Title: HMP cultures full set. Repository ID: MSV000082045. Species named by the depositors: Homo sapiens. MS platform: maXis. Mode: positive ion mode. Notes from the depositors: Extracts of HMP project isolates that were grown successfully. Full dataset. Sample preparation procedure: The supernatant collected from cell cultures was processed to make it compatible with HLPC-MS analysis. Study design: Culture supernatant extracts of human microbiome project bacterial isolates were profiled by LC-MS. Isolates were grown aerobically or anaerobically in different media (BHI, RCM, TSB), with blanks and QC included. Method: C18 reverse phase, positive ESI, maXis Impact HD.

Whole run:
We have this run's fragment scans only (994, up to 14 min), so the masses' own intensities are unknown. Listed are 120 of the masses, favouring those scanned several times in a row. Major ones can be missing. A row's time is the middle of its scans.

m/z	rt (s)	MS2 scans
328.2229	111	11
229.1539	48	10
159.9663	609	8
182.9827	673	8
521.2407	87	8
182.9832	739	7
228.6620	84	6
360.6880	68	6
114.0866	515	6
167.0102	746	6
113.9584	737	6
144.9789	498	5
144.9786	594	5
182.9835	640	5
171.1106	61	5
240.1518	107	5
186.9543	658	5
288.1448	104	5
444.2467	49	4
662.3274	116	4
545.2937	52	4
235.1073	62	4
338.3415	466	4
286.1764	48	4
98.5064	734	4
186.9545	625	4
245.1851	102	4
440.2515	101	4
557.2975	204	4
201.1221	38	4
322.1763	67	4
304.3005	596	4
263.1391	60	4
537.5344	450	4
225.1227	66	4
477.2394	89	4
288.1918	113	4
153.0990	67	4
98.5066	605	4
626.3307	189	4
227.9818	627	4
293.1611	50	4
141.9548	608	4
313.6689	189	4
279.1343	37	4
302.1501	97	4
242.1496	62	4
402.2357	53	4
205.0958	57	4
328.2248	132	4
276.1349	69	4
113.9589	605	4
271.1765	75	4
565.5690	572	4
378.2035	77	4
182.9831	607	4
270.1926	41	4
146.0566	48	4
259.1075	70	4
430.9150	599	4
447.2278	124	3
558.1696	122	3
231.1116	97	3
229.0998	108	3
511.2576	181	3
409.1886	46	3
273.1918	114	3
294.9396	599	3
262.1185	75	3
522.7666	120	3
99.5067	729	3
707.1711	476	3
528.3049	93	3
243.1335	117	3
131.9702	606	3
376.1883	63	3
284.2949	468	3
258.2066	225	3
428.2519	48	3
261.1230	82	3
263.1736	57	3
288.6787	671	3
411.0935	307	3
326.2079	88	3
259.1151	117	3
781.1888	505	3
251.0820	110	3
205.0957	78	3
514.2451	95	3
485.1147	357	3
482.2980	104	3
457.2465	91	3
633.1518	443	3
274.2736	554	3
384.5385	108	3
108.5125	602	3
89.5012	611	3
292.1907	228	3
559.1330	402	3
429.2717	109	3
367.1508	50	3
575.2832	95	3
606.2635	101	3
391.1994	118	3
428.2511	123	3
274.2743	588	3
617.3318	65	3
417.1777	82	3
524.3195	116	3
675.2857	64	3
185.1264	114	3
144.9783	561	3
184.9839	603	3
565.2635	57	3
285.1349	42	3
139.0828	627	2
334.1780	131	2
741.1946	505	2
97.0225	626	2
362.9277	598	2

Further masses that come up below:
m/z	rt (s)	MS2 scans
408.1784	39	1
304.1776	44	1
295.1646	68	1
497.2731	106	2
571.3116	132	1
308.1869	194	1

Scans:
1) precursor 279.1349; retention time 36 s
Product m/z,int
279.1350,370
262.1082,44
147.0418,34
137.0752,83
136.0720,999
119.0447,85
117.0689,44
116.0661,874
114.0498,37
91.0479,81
Putatively tyrosyl-proline (C14H18N2O4, [M+H]+): NC(Cc1ccc(O)cc1)C(=O)N1CCCC1C(=O)O.
Peaks: 279.1350 precursor; 262.1082 C14H16NO4+; 119.0447 C3H7N2O3+

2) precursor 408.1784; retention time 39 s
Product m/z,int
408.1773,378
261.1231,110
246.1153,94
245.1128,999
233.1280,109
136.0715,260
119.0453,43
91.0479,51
[M+H]+ of C19H25N3O7; probably Tyr-Pro-Glu, NC(Cc1ccc(O)cc1)C(=O)N1CCCC1C(=O)NC(CCC(=O)O)C(=O)O or a near isomer. Confidence 0.76.
Peaks: 408.1773 precursor; 261.1231 C14H17N2O3+; 245.1128 C10H17N2O5+; 233.1280 C13H17N2O2+; 136.0715 C3H10N3O3+; 119.0453 C3H7N2O3+

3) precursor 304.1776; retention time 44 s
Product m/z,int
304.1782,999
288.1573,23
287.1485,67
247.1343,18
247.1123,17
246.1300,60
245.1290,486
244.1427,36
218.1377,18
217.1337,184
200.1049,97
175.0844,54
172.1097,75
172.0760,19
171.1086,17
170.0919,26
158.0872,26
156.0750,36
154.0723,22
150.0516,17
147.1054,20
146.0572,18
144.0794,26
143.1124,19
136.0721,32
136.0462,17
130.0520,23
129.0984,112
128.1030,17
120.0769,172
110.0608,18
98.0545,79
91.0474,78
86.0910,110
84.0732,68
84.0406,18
Tentatively N=C(N)NCCCC1NC(=O)C(Cc2ccccc2)NC1=O or a related isomer (C15H21N5O2, [M+H]+). Confidence 0.52.
Peaks: 304.1782 precursor; 287.1485 C15H19N4O2+; 245.1290 C14H17N2O2+; 244.1427 C14H18N3O+; 217.1337 C13H17N2O+; 175.0844 C8H9N5+•; 170.0919 C7H12N3O2+; 156.0750 C6H10N3O2+; 154.0723 C5H8N5O+; 144.0794 C10H10N+; 120.0769 C3H10N3O2+

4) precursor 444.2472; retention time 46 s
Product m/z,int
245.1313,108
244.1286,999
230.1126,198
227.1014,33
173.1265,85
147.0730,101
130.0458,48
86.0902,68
Ion C19H34N5O7+, likely [M+H]+ of C19H33N5O7; structure open. Confidence 0.98.
Possible structures for C19H33N5O7 [M+H]+ (probability): CCC(C)C(NC(=O)C(N)CO)C(=O)N1CCCC1C(=O)NC(CCC(N)=O)C(=O)O (in silico) (0.13); CC(C)CC(NC(=O)C(N)CO)C(=O)N1CCCC1C(=O)NC(CCC(N)=O)C(=O)O (in silico) (0.06); other (0.81)
Peaks: 244.1286 C10H18N3O4+; 230.1126 C9H16N3O4+

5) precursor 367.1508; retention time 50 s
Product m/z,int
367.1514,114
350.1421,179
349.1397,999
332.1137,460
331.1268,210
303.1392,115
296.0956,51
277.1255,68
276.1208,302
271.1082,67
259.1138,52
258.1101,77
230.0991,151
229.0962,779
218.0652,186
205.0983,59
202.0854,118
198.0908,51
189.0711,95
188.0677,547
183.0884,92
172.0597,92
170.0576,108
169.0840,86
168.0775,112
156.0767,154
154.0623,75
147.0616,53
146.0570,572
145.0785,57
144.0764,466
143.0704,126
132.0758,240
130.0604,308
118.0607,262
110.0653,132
[M+H]+ of C17H22N2O7; probably 1-beta-D-Glucopyranosyl-L-tryptophan, NC(Cc1cn(C2OC(CO)C(O)C(O)C2O)c2ccccc12)C(=O)O or a near isomer. Confidence 0.83.
Peaks: 367.1514 precursor; 349.1397 C17H21N2O6+; 332.1137 C17H18NO6+; 331.1268 C17H19N2O5+; 276.1208 C15H18NO4+; 271.1082 C15H15N2O3+; 258.1101 C15H16NO3+; 229.0962 C13H13N2O2+; 218.0652 C8H12NO6+; 202.0854 C12H12NO2+; 198.0908 C13H12NO+; 172.0597 C7H10NO4+; 170.0576 C8H10O4+•; 168.0775 C9H12O3+•; 143.0704 C7H11O3+

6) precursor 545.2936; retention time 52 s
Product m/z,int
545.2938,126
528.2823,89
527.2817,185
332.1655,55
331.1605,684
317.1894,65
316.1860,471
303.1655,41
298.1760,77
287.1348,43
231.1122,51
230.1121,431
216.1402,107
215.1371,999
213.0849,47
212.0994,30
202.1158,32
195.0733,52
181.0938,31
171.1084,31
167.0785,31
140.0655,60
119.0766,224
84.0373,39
Ion C23H41N6O9+, likely [M+H]+ of C23H40N6O9; structure open. Confidence 0.97.
Possible structures for C23H40N6O9 [M+H]+ (probability): CC(C)C(NC(=O)C1CCCN1C(=O)C(NC(=O)C(CCC(N)=O)NC(=O)C(N)C(C)O)C(C)O)C(=O)O (in silico) (0.22); other (0.78)
Peaks: 545.2938 precursor; 527.2817 C23H39N6O8+; 331.1605 C13H23N4O6+; 316.1860 C14H26N3O5+; 303.1655 C12H23N4O5+; 298.1760 C14H24N3O4+; 231.1122 C13H15N2O2+; 230.1121 C9H16N3O4+

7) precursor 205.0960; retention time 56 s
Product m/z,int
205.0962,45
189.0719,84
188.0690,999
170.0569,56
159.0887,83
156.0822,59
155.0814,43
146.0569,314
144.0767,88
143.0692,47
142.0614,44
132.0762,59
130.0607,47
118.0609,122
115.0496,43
C11H12N2O2, seen as [M+H]+. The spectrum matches Tryptophan, NC(Cc1c[nH]c2ccccc12)C(=O)O (MSI level 2). Could also be O=C(O)CNCc1c[nH]c2ccccc12.
Peaks: 205.0962 precursor; 188.0690 C11H10NO2+; 115.0496 C4H7N2O2+

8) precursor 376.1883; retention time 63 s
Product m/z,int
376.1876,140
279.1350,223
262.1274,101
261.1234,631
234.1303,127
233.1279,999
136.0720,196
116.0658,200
[M+H]+ of C19H25N3O5; probably Pro-Tyr-Pro, O=C(NC(Cc1ccc(O)cc1)C(=O)N1CCCC1C(=O)O)C1CCCN1 or a near isomer. Confidence 0.74.
Peaks: 376.1876 precursor; 261.1234 C14H17N2O3+; 233.1279 C13H17N2O2+; 136.0720 C3H10N3O3+

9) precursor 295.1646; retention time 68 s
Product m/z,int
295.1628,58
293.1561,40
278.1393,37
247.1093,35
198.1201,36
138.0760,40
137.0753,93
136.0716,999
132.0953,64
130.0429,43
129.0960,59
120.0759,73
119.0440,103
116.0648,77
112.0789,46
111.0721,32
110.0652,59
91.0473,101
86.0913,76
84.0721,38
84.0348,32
Tentatively H-Tyr-Leu-OH, CC(C)CC(NC(=O)C(N)Cc1ccc(O)cc1)C(=O)O or a related isomer (C15H22N2O4, [M+H]+). Confidence 0.58. Class: Carboxylic acids and derivatives.
Possible structures for C15H22N2O4 [M+H]+ (probability): H-Tyr-Leu-OH, CC(C)CC(NC(=O)C(N)Cc1ccc(O)cc1)C(=O)O (0.21); H-Tyr-Ile-OH, CCC(C)C(NC(=O)C(N)Cc1ccc(O)cc1)C(=O)O (0.04); other (0.75)
Peaks: 119.0440 C3H7N2O3+

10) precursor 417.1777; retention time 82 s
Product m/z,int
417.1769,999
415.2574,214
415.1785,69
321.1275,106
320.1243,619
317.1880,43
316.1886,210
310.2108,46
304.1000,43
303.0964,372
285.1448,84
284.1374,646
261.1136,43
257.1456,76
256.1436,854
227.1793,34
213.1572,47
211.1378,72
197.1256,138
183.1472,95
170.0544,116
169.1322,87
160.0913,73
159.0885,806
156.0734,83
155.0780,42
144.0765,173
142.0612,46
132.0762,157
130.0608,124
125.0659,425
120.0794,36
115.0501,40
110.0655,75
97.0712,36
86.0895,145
[M+H]+ of C20H24N4O6; probably O=C(O)CC(NC(=O)C(Cc1c[nH]c2ccccc12)NC(=O)C1CCCN1)C(=O)O or a near isomer. Confidence 0.78.
Peaks: 417.1769 precursor; 320.1243 C15H18N3O5+; 316.1886 C17H24N4O2+•; 303.0964 C15H15N2O5+; 285.1448 C13H21N2O5+; 284.1374 C16H18N3O2+; 256.1436 C15H18N3O+; 170.0544 C6H8N3O3+; 169.1322 C9H17N2O+; 144.0765 C5H10N3O2+; 142.0612 C5H8N3O2+; 132.0762 C4H10N3O2+; 130.0608 C4H8N3O2+; 120.0794 C8H10N+; 115.0501 C4H7N2O2+

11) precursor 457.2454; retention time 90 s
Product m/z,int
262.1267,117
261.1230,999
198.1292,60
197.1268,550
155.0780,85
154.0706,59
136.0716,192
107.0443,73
Tentatively Mabetailiamide, CC(C)C1NC(=O)C2CCCN2C(=O)C(Cc2ccc(O)cc2)NC(=O)C2CCCN2C1=O or a related isomer (C24H32N4O5, [M+H]+). Confidence 0.60. Class: Carboxylic acids and derivatives.
Peaks: 261.1230 C14H17N2O3+; 197.1268 C10H17N2O2+; 154.0706 C4H12NO5+; 136.0716 C3H10N3O3+; 107.0443 C2H7N2O3+

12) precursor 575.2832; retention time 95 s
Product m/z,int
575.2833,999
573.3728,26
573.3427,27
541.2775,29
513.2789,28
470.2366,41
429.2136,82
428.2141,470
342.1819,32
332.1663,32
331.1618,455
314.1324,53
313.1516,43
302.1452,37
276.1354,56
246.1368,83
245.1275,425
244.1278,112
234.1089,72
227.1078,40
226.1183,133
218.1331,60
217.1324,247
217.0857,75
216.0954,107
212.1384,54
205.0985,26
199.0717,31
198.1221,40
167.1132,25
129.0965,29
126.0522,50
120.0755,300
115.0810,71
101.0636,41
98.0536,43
[M+H]+ of C27H38N6O8; probably NC(=O)CCC(NC(=O)C1CCCN1C(=O)C1CCCN1C(=O)C(N)Cc1ccccc1)C(=O)NC(CO)C(=O)O or a near isomer. Confidence 0.74.
Peaks: 575.2833 precursor; 513.2789 C26H37N6O5+; 470.2366 C24H32N5O5+; 429.2136 C22H29N4O5+; 302.1452 C11H20N5O5+; 246.1368 C14H18N2O2+•; 245.1275 C14H17N2O2+; 244.1278 C10H18N3O4+; 226.1183 C10H16N3O3+; 217.1324 C13H17N2O+; 217.0857 C13H13O3+; 216.0954 C6H12N6O3+•; 212.1384 C10H18N3O2+; 198.1221 C9H16N3O2+; 167.1132 C4H15N4O3+; 126.0522 C4H6N4O+•; 120.0755 C3H10N3O2+

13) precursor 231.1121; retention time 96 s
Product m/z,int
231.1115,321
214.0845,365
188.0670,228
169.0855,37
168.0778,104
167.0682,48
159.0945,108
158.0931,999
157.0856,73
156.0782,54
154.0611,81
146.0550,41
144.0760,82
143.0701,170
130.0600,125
Tetrahydroharman-3-carboxylic acid, C13H14N2O2, [M+H]+, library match (level 2). SMILES CC1NC(C(=O)O)Cc2c1[nH]c1ccccc21.
Peaks: 231.1115 precursor; 214.0845 C13H12NO2+

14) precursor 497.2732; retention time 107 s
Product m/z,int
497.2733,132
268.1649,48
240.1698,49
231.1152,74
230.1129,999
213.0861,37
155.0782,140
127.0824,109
Tentatively CCC(C)C(NC(=O)C1CCCN1C(=O)CN)C(=O)N1CCCC1C(=O)NC(CC(N)=O)C(=O)O or a related isomer (C22H36N6O7, [M+H]+). Confidence 0.52.
Peaks: 497.2733 precursor; 268.1649 C13H22N3O3+; 240.1698 C12H22N3O2+; 230.1129 C9H16N3O4+

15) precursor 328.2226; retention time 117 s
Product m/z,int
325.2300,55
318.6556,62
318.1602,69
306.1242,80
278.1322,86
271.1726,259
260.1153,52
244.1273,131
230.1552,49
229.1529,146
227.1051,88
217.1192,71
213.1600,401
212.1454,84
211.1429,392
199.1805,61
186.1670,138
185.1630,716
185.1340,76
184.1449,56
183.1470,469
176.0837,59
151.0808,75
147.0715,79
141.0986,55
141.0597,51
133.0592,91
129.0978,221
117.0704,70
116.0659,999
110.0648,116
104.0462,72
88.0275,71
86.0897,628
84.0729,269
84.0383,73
Ion C16H30N3O4+, likely [M+H]+ of C16H29N3O4; structure open. Much of the strong signal is not assigned to this ion.

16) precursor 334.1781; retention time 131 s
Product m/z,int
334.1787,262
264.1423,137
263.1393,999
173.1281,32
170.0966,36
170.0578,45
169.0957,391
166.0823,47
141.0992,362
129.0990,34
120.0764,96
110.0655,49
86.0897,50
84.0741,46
[M+H]+ of C17H23N3O4; probably Ala-Pro-Phe, CC(N)C(=O)N1CCCC1C(=O)NC(Cc1ccccc1)C(=O)O or a near isomer. Confidence 0.74.
Peaks: 334.1787 precursor; 263.1393 C14H19N2O3+; 169.0957 C8H13N2O2+; 166.0823 C4H12N3O4+; 120.0764 C3H10N3O2+

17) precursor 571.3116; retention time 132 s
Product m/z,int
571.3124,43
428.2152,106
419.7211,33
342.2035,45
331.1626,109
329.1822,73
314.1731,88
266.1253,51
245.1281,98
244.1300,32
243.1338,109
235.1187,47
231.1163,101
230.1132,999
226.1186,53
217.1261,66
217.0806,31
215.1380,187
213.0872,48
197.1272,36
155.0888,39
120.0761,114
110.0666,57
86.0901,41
Tentatively CCC(C)C(NC(=O)C(N)CCC(=O)O)C(=O)NC(C(=O)N1CCCC1C(=O)NC(CC(N)=O)C(=O)O)C(C)C or a related isomer (C25H42N6O9, [M+H]+). Confidence 0.51.
Possible structures for C25H42N6O9 [M+H]+ (probability): CCC(C)C(NC(=O)C(N)CCC(=O)O)C(=O)NC(C(=O)N1CCCC1C(=O)NC(CC(N)=O)C(=O)O)C(C)C (0.13); other (0.87)
Peaks: 571.3124 precursor; 314.1731 C19H24NO3+; 245.1281 C14H17N2O2+; 230.1132 C9H16N3O4+; 226.1186 C10H16N3O3+; 215.1380 C10H19N2O3+; 120.0761 C3H10N3O2+

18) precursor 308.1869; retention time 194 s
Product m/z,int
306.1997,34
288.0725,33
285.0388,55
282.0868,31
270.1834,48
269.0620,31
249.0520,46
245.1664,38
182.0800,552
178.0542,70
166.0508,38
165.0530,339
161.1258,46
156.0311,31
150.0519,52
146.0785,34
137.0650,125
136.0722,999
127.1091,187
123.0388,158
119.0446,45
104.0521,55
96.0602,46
Tentatively Tyr-C8:0, CCCCCCCC(=O)NC(Cc1ccc(O)cc1)C(=O)O or a related isomer (C17H25NO4, [M+H]+). A better scan would help confirm this. Confidence 0.69.
Possible structures for C17H25NO4 [M+H]+ (probability): Tyr-C8:0, CCCCCCCC(=O)NC(Cc1ccc(O)cc1)C(=O)O (0.39); other (0.61)
Peaks: 182.0800 C9H12NO3+; 165.0530 C9H9O3+

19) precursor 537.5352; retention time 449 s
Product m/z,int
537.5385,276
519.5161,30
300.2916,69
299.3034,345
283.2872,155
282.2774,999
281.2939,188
Tentatively N-[2-(hexadecanoylamino)ethyl]hexadecanamide, CCCCCCCCCCCCCCCC(=O)NCCNC(=O)CCCCCCCCCCCCCCC or a related isomer (C34H68N2O2, [M+H]+). Confidence 0.66.
Peaks: 537.5385 precursor; 299.3034 C18H39N2O+; 282.2774 C18H36NO+; 281.2939 C18H37N2+

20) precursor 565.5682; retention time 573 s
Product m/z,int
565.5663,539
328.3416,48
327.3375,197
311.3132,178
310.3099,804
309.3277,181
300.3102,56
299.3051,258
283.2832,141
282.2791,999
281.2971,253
[M+H]+ of C36H72N2O2; probably N-[2-(hexadecanoylamino)ethyl]octadecanamide, CCCCCCCCCCCCCCCCCC(=O)NCCNC(=O)CCCCCCCCCCCCCCC or a near isomer. Confidence 0.73.
Peaks: 565.5663 precursor; 327.3375 C20H43N2O+; 310.3099 C20H40NO+; 309.3277 C20H41N2+; 299.3051 C18H39N2O+; 282.2791 C18H36NO+

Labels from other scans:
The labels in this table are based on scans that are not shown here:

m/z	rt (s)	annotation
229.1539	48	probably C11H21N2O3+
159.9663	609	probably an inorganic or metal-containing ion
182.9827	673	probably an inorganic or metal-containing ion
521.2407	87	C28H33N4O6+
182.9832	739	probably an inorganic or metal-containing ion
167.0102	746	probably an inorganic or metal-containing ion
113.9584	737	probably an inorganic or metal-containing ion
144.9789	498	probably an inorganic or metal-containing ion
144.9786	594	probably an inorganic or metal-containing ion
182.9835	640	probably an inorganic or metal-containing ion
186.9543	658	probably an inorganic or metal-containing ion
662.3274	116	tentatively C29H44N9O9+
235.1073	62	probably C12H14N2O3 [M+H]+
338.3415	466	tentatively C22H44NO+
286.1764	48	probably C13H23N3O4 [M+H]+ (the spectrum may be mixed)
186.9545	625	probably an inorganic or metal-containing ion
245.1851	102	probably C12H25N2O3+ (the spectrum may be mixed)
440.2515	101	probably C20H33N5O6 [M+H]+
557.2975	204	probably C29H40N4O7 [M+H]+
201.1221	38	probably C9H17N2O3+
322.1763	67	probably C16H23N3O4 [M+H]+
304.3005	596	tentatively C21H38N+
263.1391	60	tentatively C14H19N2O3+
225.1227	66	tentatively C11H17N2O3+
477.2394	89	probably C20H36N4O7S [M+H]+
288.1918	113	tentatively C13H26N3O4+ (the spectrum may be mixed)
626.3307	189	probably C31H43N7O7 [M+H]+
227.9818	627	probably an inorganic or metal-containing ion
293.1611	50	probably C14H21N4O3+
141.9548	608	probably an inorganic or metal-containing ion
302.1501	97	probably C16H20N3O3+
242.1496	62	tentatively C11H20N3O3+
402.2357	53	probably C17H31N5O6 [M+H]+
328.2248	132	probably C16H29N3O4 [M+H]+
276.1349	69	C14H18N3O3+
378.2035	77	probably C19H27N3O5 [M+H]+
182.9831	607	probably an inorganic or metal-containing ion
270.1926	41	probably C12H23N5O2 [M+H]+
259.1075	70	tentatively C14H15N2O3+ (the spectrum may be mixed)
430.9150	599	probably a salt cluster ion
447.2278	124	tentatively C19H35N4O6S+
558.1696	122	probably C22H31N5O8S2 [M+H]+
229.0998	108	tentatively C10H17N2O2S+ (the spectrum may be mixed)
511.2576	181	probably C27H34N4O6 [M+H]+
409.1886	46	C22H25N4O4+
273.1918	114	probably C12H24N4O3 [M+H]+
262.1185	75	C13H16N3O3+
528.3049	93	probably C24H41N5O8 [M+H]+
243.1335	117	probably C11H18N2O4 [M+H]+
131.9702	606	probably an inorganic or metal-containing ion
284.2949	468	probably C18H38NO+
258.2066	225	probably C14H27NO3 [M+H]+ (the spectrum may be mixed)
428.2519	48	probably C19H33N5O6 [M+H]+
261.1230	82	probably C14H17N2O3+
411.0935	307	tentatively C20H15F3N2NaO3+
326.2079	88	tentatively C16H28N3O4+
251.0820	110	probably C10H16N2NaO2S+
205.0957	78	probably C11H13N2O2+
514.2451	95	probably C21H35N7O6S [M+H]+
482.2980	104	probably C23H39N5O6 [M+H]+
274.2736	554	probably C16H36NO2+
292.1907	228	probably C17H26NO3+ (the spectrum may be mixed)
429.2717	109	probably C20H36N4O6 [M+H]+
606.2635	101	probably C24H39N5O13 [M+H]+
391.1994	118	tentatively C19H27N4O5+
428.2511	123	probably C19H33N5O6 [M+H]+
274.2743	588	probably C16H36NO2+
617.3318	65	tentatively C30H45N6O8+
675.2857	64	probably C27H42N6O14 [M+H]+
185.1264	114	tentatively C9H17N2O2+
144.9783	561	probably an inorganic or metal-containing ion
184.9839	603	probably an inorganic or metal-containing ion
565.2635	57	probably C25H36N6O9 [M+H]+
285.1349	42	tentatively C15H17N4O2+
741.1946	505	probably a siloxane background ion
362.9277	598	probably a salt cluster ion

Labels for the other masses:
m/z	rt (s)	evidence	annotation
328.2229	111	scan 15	probably C16H29N3O4 [M+H]+ (the spectrum may be mixed)
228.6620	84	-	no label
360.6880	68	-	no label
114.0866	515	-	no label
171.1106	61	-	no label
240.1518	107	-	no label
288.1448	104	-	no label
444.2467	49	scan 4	probably C19H33N5O7 [M+H]+
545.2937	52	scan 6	probably C23H40N6O9 [M+H]+
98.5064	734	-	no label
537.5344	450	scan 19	tentatively N-[2-(hexadecanoylamino)ethyl]hexadecanamide or an isomer, C34H68N2O2 [M+H]+, usually a lab contaminant
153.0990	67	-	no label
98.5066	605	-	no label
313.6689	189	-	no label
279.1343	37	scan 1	putatively tyrosyl-proline, C14H18N2O4 [M+H]+
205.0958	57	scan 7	putatively Tryptophan or an isomer, C11H12N2O2 [M+H]+
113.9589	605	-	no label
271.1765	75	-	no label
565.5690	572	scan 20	likely N-[2-(hexadecanoylamino)ethyl]octadecanamide or an isomer, C36H72N2O2 [M+H]+, usually a lab contaminant
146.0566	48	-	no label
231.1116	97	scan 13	putatively Tetrahydroharman-3-carboxylic acid, C13H14N2O2 [M+H]+
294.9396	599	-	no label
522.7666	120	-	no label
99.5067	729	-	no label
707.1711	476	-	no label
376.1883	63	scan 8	likely Pro-Tyr-Pro or an isomer, C19H25N3O5 [M+H]+
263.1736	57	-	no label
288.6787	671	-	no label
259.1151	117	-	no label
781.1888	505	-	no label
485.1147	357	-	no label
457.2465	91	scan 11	tentatively Mabetailiamide or an isomer, C24H32N4O5 [M+H]+
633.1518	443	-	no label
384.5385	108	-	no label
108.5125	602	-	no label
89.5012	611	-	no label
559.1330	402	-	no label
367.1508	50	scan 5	likely 1-beta-D-Glucopyranosyl-L-tryptophan or an isomer, C17H22N2O7 [M+H]+
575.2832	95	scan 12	likely NC(=O)CCC(NC(=O)C1CCCN1C(=O)C1CCCN1C(=O)C(N)Cc1ccccc1)C(=O)NC(CO)C(=O)O or an isomer, C27H38N6O8 [M+H]+
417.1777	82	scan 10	likely O=C(O)CC(NC(=O)C(Cc1c[nH]c2ccccc12)NC(=O)C1CCCN1)C(=O)O or an isomer, C20H24N4O6 [M+H]+
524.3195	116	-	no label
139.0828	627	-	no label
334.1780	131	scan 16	likely Ala-Pro-Phe or an isomer, C17H23N3O4 [M+H]+
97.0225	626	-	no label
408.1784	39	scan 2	likely Tyr-Pro-Glu or an isomer, C19H25N3O7 [M+H]+
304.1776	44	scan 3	tentatively N=C(N)NCCCC1NC(=O)C(Cc2ccccc2)NC1=O or an isomer, C15H21N5O2 [M+H]+
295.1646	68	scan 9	tentatively H-Tyr-Leu-OH or an isomer, C15H22N2O4 [M+H]+
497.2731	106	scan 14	tentatively CCC(C)C(NC(=O)C1CCCN1C(=O)CN)C(=O)N1CCCC1C(=O)NC(CC(N)=O)C(=O)O or an isomer, C22H36N6O7 [M+H]+
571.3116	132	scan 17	tentatively CCC(C)C(NC(=O)C(N)CCC(=O)O)C(=O)NC(C(=O)N1CCCC1C(=O)NC(CC(N)=O)C(=O)O)C(C)C or an isomer, C25H42N6O9 [M+H]+
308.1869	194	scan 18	tentatively Tyr-C8:0 or an isomer, C17H25NO4 [M+H]+

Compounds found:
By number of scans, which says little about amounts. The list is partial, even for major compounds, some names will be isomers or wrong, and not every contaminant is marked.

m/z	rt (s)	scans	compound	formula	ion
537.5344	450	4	tentatively N-[2-(hexadecanoylamino)ethyl]hexadecanamide or an isomer, usually a lab contaminant	C34H68N2O2	[M+H]+
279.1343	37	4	putatively tyrosyl-proline	C14H18N2O4	[M+H]+
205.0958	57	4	putatively Tryptophan or an isomer	C11H12N2O2	[M+H]+
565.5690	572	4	likely N-[2-(hexadecanoylamino)ethyl]octadecanamide or an isomer, usually a lab contaminant	C36H72N2O2	[M+H]+
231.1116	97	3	putatively Tetrahydroharman-3-carboxylic acid	C13H14N2O2	[M+H]+
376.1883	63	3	likely Pro-Tyr-Pro or an isomer	C19H25N3O5	[M+H]+
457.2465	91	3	tentatively Mabetailiamide or an isomer	C24H32N4O5	[M+H]+
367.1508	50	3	likely 1-beta-D-Glucopyranosyl-L-tryptophan or an isomer	C17H22N2O7	[M+H]+
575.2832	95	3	likely NC(=O)CCC(NC(=O)C1CCCN1C(=O)C1CCCN1C(=O)C(N)Cc1ccccc1)C(=O)NC(CO)C(=O)O or an isomer	C27H38N6O8	[M+H]+
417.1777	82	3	likely O=C(O)CC(NC(=O)C(Cc1c[nH]c2ccccc12)NC(=O)C1CCCN1)C(=O)O or an isomer	C20H24N4O6	[M+H]+
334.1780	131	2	likely Ala-Pro-Phe or an isomer	C17H23N3O4	[M+H]+
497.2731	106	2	tentatively CCC(C)C(NC(=O)C1CCCN1C(=O)CN)C(=O)N1CCCC1C(=O)NC(CC(N)=O)C(=O)O or an isomer	C22H36N6O7	[M+H]+
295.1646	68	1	tentatively H-Tyr-Leu-OH or an isomer	C15H22N2O4	[M+H]+
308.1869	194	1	tentatively Tyr-C8:0 or an isomer	C17H25NO4	[M+H]+
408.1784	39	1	likely Tyr-Pro-Glu or an isomer	C19H25N3O7	[M+H]+
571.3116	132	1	tentatively CCC(C)C(NC(=O)C(N)CCC(=O)O)C(=O)NC(C(=O)N1CCCC1C(=O)NC(CC(N)=O)C(=O)O)C(C)C or an isomer	C25H42N6O9	[M+H]+
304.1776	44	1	tentatively N=C(N)NCCCC1NC(=O)C(Cc2ccccc2)NC1=O or an isomer	C15H21N5O2	[M+H]+